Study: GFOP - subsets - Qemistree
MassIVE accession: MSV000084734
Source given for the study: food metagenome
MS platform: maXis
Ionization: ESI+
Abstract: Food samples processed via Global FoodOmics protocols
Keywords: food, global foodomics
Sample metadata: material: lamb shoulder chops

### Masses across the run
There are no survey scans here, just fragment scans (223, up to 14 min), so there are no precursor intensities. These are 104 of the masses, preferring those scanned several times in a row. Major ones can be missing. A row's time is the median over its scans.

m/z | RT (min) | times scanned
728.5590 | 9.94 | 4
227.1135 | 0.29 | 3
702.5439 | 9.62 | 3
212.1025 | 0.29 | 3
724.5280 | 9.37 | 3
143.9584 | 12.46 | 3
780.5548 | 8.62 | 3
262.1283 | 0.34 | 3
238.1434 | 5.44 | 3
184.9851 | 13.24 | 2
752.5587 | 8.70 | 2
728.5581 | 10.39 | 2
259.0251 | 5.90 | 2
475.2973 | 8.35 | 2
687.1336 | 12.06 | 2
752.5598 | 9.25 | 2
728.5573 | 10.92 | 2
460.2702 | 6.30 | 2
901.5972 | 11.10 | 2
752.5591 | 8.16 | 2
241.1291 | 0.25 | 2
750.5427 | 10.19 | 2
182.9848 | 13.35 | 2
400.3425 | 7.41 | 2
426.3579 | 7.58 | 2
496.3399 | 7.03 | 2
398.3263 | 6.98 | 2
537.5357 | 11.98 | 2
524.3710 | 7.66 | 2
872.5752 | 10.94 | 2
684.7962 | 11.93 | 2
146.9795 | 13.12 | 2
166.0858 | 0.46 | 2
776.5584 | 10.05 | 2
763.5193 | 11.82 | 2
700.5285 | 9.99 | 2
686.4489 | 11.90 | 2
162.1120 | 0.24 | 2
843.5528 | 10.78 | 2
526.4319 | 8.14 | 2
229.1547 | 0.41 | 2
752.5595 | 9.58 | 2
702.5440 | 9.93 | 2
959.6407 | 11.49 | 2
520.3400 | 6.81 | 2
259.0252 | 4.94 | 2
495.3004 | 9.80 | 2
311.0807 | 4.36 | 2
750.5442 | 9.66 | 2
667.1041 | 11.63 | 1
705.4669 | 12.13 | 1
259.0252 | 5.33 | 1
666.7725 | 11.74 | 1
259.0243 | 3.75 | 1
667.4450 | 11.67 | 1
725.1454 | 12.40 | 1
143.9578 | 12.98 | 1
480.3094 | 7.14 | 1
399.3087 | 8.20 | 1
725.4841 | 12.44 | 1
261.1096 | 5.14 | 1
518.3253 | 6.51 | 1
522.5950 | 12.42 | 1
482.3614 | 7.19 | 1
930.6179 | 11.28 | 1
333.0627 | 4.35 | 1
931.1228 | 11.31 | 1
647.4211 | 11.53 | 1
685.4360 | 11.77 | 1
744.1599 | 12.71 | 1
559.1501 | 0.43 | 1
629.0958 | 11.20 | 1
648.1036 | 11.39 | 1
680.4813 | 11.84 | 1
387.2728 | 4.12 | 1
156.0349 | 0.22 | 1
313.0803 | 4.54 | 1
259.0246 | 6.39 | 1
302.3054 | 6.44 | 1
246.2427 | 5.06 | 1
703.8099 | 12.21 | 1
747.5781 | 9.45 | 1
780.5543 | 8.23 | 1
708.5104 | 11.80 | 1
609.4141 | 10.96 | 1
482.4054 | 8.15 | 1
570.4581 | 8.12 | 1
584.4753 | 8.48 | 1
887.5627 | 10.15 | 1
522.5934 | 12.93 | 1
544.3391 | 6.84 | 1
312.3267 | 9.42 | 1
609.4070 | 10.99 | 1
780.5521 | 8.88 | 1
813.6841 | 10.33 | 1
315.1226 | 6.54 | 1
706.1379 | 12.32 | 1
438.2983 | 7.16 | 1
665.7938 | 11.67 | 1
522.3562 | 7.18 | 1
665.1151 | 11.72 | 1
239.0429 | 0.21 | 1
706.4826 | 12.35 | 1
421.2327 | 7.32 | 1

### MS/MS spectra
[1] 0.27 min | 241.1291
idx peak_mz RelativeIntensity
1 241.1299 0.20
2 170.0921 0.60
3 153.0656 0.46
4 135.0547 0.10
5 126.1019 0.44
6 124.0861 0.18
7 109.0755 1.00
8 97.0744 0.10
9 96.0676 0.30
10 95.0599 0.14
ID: Anserine, C10H16N4O3, [M+H]+, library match (level 2). SMILES Cn1cncc1CC(NC(=O)CCN)C(=O)O.
Peak assignments:
95.0599 C5H7N2+ (piece *Cc1cncn1C)
109.0755 C6H9N2+
124.0861 C6H10N3+
126.1019 C6H12N3+
135.0547 C7H7N2O+
153.0656 C7H9N2O2+ (piece *C(Cc1cncn1C)C(=O)O)
170.0921 C7H12N3O2+ (piece *NC(Cc1cncn1C)C(=O)O)
241.1299 C10H17N4O3+ precursor

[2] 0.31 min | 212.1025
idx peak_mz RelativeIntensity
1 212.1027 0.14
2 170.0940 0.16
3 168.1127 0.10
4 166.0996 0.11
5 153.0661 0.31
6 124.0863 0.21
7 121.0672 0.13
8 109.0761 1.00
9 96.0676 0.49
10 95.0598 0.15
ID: Likely N-Acetyl-3-methylhistidine, CC(=O)NC(Cc1cncn1C)C(=O)O (C9H13N3O3, [M+H]+). Likely class: Carboxylic acids and derivatives.
Candidates for C9H13N3O3 [M+H]+, with the chance of each:
N-Acetyl-3-methylhistidine, CC(=O)NC(Cc1cncn1C)C(=O)O (0.78)
N-Acetyl-1-methyl-histidine, CC(=O)NC(Cc1cn(C)cn1)C(=O)O (0.03)
not listed (0.19)
Peak assignments:
95.0598 C5H7N2+ (piece *Cc1cncn1C)
109.0761 C6H9N2+
124.0863 C6H10N3+ (C3H4O3 lost)
153.0661 C7H9N2O2+ (piece *C(Cc1cncn1C)C(=O)O)
168.1127 C8H14N3O+ (CO2 lost)
212.1027 C9H14N3O3+ precursor

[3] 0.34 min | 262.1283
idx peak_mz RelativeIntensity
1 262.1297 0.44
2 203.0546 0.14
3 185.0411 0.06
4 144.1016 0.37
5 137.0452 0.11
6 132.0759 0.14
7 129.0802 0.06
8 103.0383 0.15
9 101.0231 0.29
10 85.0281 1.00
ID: [M+H]+ of CAR 4:1;O2, C11H19NO6 (rule-based lipid annotation). Only the carbons, unsaturation and extra oxygens of the chain are known.
Peak assignments:
85.0281 C4H5O2+
101.0231 C4H5O3+
103.0383 C4H7O3+
137.0452 C4H9O5+
144.1016 C7H14NO2+
203.0546 C8H11O6+ (C3H9N lost)
262.1297 C11H20NO6+ precursor

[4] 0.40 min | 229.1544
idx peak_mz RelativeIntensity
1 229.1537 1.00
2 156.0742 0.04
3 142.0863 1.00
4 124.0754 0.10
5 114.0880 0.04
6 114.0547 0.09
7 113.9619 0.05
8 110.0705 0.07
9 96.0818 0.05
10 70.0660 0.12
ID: Tentatively Tmap, CC(C(=O)N1CCCC1C(=O)[O-])[N+](C)(C)C (C11H21N2O3, [M]+).
Candidates, with the chance of each:
Tmap, CC(C(=O)N1CCCC1C(=O)[O-])[N+](C)(C)C as [M]+ (0.66)
C[N+](C)(C)CCC(=O)N1CCCC1C(=O)O as [M]+ (in silico) (0.03)
not listed (0.31)
Peak assignments:
70.0660 C4H8N+
114.0547 C5H8NO2+
124.0754 C7H10NO+
142.0863 C7H12NO2+ (C4H9NO lost)
229.1537 C11H21N2O3+ precursor

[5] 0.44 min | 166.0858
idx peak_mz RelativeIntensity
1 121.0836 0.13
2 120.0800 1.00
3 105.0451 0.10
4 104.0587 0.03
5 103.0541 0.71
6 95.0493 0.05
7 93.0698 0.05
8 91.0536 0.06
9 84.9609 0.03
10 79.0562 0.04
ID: Putatively Phenylalanine (C9H11NO2, [M+H]+): NC(Cc1ccccc1)C(=O)O. Class: Carboxylic acids and derivatives.
Peak assignments:
91.0536 C7H7+ benzyl/tropylium
93.0698 C7H9+ (piece *Cc1ccccc1)
95.0493 C6H7O+ (C3H5NO lost)
103.0541 C8H7+ (CH5NO2 lost)
120.0800 C8H10N+ phenylalanine immonium

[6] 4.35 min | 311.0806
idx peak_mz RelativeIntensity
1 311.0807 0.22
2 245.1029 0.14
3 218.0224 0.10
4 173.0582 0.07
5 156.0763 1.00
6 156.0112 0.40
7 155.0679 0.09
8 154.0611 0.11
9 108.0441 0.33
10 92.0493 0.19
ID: Likely Sulfadimethoxine, COc1cc(NS(=O)(=O)c2ccc(N)cc2)nc(OC)n1 (C12H14N4O4S, [M+H]+). Likely class: Benzene and substituted derivatives.
Candidates for C12H14N4O4S [M+H]+, with the chance of each:
Sulfadimethoxine, COc1cc(NS(=O)(=O)c2ccc(N)cc2)nc(OC)n1 (0.79)
sulphamoprine, COc1cc(OC)nc(NS(=O)(=O)c2ccc(N)cc2)n1 (0.09)
Sulfadoxine, COc1ncnc(NS(=O)(=O)c2ccc(N)cc2)c1OC (0.05)
not listed (0.07)
Peak assignments:
92.0493 C6H6N+ (piece *c1ccc(N)cc1)
108.0441 C6H6NO+
154.0611 C6H8N3O2+ (piece *Nc1cc(OC)nc(OC)n1)
156.0112 C6H6NO2S+ (piece *S(=O)(=O)c1ccc(N)cc1)
156.0763 C6H10N3O2+ (piece *Nc1cc(OC)nc(OC)n1)
218.0224 C6H8N3O4S+ (piece *S(=O)(=O)Nc1cc(OC)nc(OC)n1)
245.1029 C12H13N4O2+ (H2O2S lost)
311.0807 C12H15N4O4S+ precursor

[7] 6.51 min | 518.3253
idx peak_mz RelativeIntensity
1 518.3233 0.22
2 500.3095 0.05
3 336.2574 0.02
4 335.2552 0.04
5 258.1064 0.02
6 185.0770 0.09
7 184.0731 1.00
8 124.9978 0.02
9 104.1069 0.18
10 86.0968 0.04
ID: Fragments are those of a lysophosphatidylcholine. Mass fits LPC 18:3, C26H48NO7P, as [M+H]+.
Peak assignments:
86.0968 C5H12N+
104.1069 C5H14NO+
184.0731 C5H15NO4P+
500.3095 C26H47NO6P+ (H2O lost)
518.3233 C26H49NO7P+ precursor

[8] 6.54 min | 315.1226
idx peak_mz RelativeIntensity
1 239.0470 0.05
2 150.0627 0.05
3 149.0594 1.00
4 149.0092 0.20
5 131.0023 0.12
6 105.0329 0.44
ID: [M+H]+ of C18H18O5: Diethylene glycol dibenzoate, O=C(OCCOCCOC(=O)c1ccccc1)c1ccccc1, or an isomer much like it.
Candidates for C18H18O5 [M+H]+, with the chance of each:
Diethylene glycol dibenzoate, O=C(OCCOCCOC(=O)c1ccccc1)c1ccccc1 (0.41)
not listed (0.59)
Peak assignments:
105.0329 C7H5O+
149.0594 C9H9O2+

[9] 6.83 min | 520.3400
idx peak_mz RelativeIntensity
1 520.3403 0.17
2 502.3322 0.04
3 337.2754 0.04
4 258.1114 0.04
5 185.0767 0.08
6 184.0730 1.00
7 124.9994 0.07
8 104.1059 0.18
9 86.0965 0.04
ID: LPC 18:2, C26H50NO7P, [M+H]+; lysophosphatidylcholine by its class-specific fragments.
Peak assignments:
86.0965 C5H12N+
104.1059 C5H14NO+
124.9994 C2H6O4P+
184.0730 C5H15NO4P+
520.3403 C26H51NO7P+ precursor

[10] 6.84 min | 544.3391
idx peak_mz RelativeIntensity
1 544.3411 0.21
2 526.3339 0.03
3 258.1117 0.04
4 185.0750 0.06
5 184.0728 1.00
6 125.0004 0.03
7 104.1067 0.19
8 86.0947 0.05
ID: Likely the lipid LPC 20:4 (C28H50NO7P, [M+H]+).
Peak assignments:
104.1067 C5H14NO+
184.0728 C5H15NO4P+
258.1117 C15H16NO3+
544.3411 C28H51NO7P+ precursor

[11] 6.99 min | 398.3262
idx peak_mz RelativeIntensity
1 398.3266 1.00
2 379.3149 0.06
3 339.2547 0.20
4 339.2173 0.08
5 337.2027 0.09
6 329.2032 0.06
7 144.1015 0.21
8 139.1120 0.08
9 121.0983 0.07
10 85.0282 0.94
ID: acylcarnitine; CAR 16:1; C23H43NO4; [M+H]+.
Peak assignments:
85.0282 C4H5O2+
139.1120 C9H15O+
144.1015 C7H14NO2+
398.3266 C23H44NO4+ precursor

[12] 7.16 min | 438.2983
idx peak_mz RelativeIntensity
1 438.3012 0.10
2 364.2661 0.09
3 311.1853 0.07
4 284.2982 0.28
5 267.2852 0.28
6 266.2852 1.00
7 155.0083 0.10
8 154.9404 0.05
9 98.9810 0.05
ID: A weak lead: LPE O-16:1, C21H44NO6P, [M+H]+. A better scan would help confirm this.
Peak assignments:
266.2852 C18H36N+
438.3012 C21H45NO6P+ precursor

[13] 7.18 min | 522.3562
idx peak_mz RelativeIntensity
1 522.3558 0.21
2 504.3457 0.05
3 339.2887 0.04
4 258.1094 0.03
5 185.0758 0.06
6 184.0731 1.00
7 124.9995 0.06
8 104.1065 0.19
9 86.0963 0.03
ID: lysophosphatidylcholine; LPC 18:1; C26H52NO7P; [M+H]+. The chain is known only by its carbons and double bonds.
Peak assignments:
104.1065 C5H14NO+
124.9995 C2H6O4P+
184.0731 C5H15NO4P+
339.2887 C21H39O3+
504.3457 C26H51NO6P+ (H2O lost)
522.3558 C26H53NO7P+ precursor

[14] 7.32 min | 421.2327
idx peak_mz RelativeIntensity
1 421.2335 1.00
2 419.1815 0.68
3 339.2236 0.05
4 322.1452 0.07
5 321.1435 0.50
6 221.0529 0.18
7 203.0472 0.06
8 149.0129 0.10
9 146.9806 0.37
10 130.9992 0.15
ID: Best structure, with high confidence: Tri(butoxyethyl)phosphate, CCCCOCCOP(=O)(OCCOCCCC)OCCOCCCC (C18H39O7P, [M+Na]+). Likely class: Organic phosphoric acids and derivatives.
Candidates for C18H39O7P [M+Na]+, with the chance of each:
Tri(butoxyethyl)phosphate, CCCCOCCOP(=O)(OCCOCCCC)OCCOCCCC (0.91)
not listed (0.09)
Peak assignments:
146.9806 C2H5NaO4P+
221.0529 C6H15NaO5P+
321.1435 C12H27NaO6P+
421.2335 C18H39NaO7P+ precursor

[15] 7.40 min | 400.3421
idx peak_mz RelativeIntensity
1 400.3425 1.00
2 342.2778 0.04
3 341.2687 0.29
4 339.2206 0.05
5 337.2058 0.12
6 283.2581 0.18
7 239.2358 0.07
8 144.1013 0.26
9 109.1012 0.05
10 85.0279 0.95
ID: Fragments are those of a acylcarnitine. Mass fits CAR 16:0, C23H45NO4, as [M+H]+.
Peak assignments:
85.0279 C4H5O2+
109.1012 C8H13+
144.1013 C7H14NO2+
239.2358 C16H31O+
341.2687 C20H37O4+ (C3H9N lost)
400.3425 C23H46NO4+ precursor

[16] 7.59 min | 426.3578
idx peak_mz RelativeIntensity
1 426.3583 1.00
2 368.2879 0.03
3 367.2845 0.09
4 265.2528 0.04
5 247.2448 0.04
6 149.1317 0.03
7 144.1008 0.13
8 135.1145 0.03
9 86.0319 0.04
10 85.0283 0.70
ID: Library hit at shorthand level: CAR 18:1 | C25H47NO4 | [M+H]+. (acylcarnitine).
Peak assignments:
85.0283 C4H5O2+
144.1008 C7H14NO2+
265.2528 C18H33O+
367.2845 C22H39O4+ (C3H9N lost)
426.3583 C25H48NO4+ precursor

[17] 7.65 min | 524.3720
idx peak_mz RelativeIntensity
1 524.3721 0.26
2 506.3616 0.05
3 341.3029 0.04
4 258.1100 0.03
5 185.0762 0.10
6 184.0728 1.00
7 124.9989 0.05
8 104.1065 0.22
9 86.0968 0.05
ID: LPC 18:0, C26H54NO7P, [M+H]+; lysophosphatidylcholine by its class-specific fragments.
Peak assignments:
86.0968 C5H12N+
104.1065 C5H14NO+
124.9989 C2H6O4P+
184.0728 C5H15NO4P+
341.3029 C21H41O3+
506.3616 C26H53NO6P+ (H2O lost)
524.3721 C26H55NO7P+ precursor

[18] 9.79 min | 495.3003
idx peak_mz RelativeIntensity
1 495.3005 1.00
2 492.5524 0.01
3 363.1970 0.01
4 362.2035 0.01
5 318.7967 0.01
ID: Likely Cc1ccc(-c2ccc3c(c2)C=C(C(=O)Nc2ccc(C[N+](C)(C)C4CCOCC4)cc2)CCC3)cc1 (C33H39N2O2, [M]+). A better scan would help confirm this.
Candidates for C33H39N2O2 [M]+, with the chance of each:
Cc1ccc(-c2ccc3c(c2)C=C(C(=O)Nc2ccc(C[N+](C)(C)C4CCOCC4)cc2)CCC3)cc1 (0.78)
not listed (0.22)
Peak assignments:
362.2035 C28H26+•
363.1970 C27H25N+•
495.3005 C33H39N2O2+ precursor

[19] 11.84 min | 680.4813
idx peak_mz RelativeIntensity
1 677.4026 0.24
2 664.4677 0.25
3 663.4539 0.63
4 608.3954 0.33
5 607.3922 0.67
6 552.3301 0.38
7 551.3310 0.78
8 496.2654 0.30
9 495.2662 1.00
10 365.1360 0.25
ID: Likely Tris(2,4-di-tert-butylphenyl)phosphate, CC(C)(C)c1ccc(OP(=O)(Oc2ccc(C(C)(C)C)cc2C(C)(C)C)Oc2ccc(C(C)(C)C)cc2C(C)(C)C)c(C(C)(C)C)c1 (C42H63O4P, [M+NH4]+). Likely class: Organic phosphoric acids and derivatives.
Candidates for C42H63O4P [M+NH4]+, with the chance of each:
Tris(2,4-di-tert-butylphenyl)phosphate, CC(C)(C)c1ccc(OP(=O)(Oc2ccc(C(C)(C)C)cc2C(C)(C)C)Oc2ccc(C(C)(C)C)cc2C(C)(C)C)c(C(C)(C)C)c1 (0.78)
not listed (0.22)
Peak assignments:
495.2662 C30H40O4P+
551.3310 C34H48O4P+
607.3922 C38H56O4P+ (C4H11N lost)
608.3954 C38H57O4P+•
663.4539 C42H64O4P+ (NH3 lost)

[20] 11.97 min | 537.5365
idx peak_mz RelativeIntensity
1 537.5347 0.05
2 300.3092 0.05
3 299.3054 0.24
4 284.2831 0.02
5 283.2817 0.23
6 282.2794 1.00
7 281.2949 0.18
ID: [M+H]+ of C34H68N2O2; a weak lead is N-[2-(hexadecanoylamino)ethyl]hexadecanamide, CCCCCCCCCCCCCCCC(=O)NCCNC(=O)CCCCCCCCCCCCCCC or something close to it. Likely class: Fatty Acyls.
Peak assignments:
281.2949 C18H37N2+
282.2794 C18H36NO+
299.3054 C18H39N2O+
537.5347 C34H69N2O2+ precursor

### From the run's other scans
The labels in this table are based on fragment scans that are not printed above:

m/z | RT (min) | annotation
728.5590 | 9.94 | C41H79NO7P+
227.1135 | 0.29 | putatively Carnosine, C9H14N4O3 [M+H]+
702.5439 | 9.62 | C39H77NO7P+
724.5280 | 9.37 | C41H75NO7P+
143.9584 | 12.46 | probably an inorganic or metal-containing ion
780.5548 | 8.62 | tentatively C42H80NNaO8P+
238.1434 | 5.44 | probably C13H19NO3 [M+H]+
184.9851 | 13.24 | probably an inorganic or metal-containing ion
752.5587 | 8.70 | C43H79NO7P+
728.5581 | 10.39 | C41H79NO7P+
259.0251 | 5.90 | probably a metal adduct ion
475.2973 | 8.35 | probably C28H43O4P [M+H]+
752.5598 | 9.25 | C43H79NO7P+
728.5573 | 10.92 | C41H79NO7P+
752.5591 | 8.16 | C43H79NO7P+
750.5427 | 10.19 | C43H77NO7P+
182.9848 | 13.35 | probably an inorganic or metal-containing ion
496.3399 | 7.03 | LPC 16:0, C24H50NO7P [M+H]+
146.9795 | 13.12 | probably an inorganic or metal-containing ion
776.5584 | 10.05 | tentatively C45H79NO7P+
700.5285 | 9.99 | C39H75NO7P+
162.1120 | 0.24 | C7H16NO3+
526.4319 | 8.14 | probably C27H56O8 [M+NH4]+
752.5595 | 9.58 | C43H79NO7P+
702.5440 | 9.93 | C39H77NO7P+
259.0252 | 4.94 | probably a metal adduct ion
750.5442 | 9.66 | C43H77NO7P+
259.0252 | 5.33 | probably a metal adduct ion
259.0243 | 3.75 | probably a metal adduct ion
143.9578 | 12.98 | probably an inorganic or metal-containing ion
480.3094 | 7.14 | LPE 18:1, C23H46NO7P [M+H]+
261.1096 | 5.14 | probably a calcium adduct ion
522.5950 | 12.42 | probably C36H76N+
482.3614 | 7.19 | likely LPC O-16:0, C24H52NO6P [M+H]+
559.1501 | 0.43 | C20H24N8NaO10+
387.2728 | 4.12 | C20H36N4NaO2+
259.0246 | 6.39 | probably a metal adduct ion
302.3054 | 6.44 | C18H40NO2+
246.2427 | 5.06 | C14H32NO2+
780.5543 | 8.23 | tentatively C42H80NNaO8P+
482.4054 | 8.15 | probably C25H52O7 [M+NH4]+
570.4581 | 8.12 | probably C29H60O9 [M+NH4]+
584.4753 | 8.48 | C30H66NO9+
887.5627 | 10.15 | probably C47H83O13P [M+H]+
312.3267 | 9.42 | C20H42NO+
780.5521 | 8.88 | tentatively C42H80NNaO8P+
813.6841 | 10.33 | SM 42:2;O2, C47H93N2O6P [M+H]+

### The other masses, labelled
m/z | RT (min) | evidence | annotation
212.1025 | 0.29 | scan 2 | likely N-Acetyl-3-methylhistidine, C9H13N3O3 [M+H]+
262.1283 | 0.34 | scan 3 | CAR 4:1;O2, C11H19NO6 [M+H]+
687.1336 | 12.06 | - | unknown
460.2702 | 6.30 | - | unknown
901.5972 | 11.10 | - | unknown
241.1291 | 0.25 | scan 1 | putatively Anserine, C10H16N4O3 [M+H]+
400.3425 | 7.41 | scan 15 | CAR 16:0, C23H45NO4 [M+H]+
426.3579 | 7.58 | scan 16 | putatively CAR 18:1, C25H47NO4 [M+H]+
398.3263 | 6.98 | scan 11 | CAR 16:1, C23H43NO4 [M+H]+
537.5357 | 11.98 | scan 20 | tentatively N-[2-(hexadecanoylamino)ethyl]hexadecanamide or an isomer, C34H68N2O2 [M+H]+, usually a lab contaminant
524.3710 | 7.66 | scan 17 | LPC 18:0, C26H54NO7P [M+H]+
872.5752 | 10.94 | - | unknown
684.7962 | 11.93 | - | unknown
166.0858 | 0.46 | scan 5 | putatively Phenylalanine, C9H11NO2 [M+H]+
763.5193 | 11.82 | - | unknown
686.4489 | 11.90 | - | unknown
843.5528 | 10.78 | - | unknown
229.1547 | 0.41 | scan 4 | tentatively Tmap, C11H21N2O3 [M]+
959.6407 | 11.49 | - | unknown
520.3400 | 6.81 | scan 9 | LPC 18:2, C26H50NO7P [M+H]+
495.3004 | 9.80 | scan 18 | likely Cc1ccc(-c2ccc3c(c2)C=C(C(=O)Nc2ccc(C[N+](C)(C)C4CCOCC4)cc2)CCC3)cc1, C33H39N2O2 [M]+
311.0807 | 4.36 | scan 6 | likely Sulfadimethoxine, C12H14N4O4S [M+H]+, often an added standard
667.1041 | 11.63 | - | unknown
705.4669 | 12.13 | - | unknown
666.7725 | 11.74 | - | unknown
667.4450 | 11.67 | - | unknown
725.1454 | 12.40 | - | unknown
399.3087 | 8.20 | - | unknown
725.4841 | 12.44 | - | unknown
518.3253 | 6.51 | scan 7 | LPC 18:3, C26H48NO7P [M+H]+
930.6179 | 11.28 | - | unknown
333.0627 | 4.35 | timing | probably [M+Na]+ of the molecule that gives 311.0807 (likely Sulfadimethoxine), often an added standard
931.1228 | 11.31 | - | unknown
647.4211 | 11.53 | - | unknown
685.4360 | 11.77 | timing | probably [M+Na]+ of the molecule that gives 680.4813 (likely Tris(2,4-di-tert-butylphenyl)phosphate), usually a lab contaminant
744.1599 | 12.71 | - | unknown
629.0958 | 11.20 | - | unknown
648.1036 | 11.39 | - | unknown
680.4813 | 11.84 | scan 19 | likely Tris(2,4-di-tert-butylphenyl)phosphate, C42H63O4P [M+NH4]+, usually a lab contaminant
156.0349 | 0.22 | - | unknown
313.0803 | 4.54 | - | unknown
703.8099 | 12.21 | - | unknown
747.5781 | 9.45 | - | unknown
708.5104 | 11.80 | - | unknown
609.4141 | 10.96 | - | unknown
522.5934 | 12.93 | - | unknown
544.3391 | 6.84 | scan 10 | likely LPC 20:4, C28H50NO7P [M+H]+
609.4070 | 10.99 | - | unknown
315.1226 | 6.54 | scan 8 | Diethylene glycol dibenzoate or an isomer, C18H18O5 [M+H]+, usually a lab contaminant
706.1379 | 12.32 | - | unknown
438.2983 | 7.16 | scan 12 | tentatively LPE O-16:1, C21H44NO6P [M+H]+
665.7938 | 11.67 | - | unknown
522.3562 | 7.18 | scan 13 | LPC 18:1, C26H52NO7P [M+H]+
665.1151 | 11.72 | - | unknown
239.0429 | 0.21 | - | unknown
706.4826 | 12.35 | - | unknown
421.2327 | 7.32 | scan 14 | Tri(butoxyethyl)phosphate, C18H39O7P [M+Na]+, usually a lab contaminant

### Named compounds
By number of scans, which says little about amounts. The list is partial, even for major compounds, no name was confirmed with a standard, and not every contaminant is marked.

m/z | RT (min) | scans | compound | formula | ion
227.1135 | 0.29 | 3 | putatively Carnosine | C9H14N4O3 | [M+H]+
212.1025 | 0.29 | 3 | likely N-Acetyl-3-methylhistidine | C9H13N3O3 | [M+H]+
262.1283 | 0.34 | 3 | CAR 4:1;O2 | C11H19NO6 | [M+H]+
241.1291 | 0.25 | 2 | putatively Anserine | C10H16N4O3 | [M+H]+
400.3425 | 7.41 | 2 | CAR 16:0 | C23H45NO4 | [M+H]+
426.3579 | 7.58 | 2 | putatively CAR 18:1 | C25H47NO4 | [M+H]+
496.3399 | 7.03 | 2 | LPC 16:0 | C24H50NO7P | [M+H]+
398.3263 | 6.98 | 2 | CAR 16:1 | C23H43NO4 | [M+H]+
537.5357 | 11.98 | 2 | tentatively N-[2-(hexadecanoylamino)ethyl]hexadecanamide or an isomer, usually a lab contaminant | C34H68N2O2 | [M+H]+
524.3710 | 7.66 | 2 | LPC 18:0 | C26H54NO7P | [M+H]+
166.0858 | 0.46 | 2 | putatively Phenylalanine | C9H11NO2 | [M+H]+
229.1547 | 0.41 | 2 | tentatively Tmap | C11H21N2O3 | [M]+
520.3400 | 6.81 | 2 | LPC 18:2 | C26H50NO7P | [M+H]+
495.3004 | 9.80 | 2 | likely Cc1ccc(-c2ccc3c(c2)C=C(C(=O)Nc2ccc(C[N+](C)(C)C4CCOCC4)cc2)CCC3)cc1 | C33H39N2O2 | [M]+
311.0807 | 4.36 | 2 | likely Sulfadimethoxine, often an added standard | C12H14N4O4S | [M+H]+
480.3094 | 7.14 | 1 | LPE 18:1 | C23H46NO7P | [M+H]+
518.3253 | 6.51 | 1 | LPC 18:3 | C26H48NO7P | [M+H]+
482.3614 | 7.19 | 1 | likely LPC O-16:0 | C24H52NO6P | [M+H]+
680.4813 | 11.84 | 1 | likely Tris(2,4-di-tert-butylphenyl)phosphate, usually a lab contaminant | C42H63O4P | [M+NH4]+
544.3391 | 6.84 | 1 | likely LPC 20:4 | C28H50NO7P | [M+H]+
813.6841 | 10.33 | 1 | SM 42:2;O2 | C47H93N2O6P | [M+H]+
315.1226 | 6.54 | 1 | Diethylene glycol dibenzoate or an isomer, usually a lab contaminant | C18H18O5 | [M+H]+
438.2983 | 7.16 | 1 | tentatively LPE O-16:1 | C21H44NO6P | [M+H]+
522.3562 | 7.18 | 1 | LPC 18:1 | C26H52NO7P | [M+H]+
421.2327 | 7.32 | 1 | Tri(butoxyethyl)phosphate, usually a lab contaminant | C18H39O7P | [M+Na]+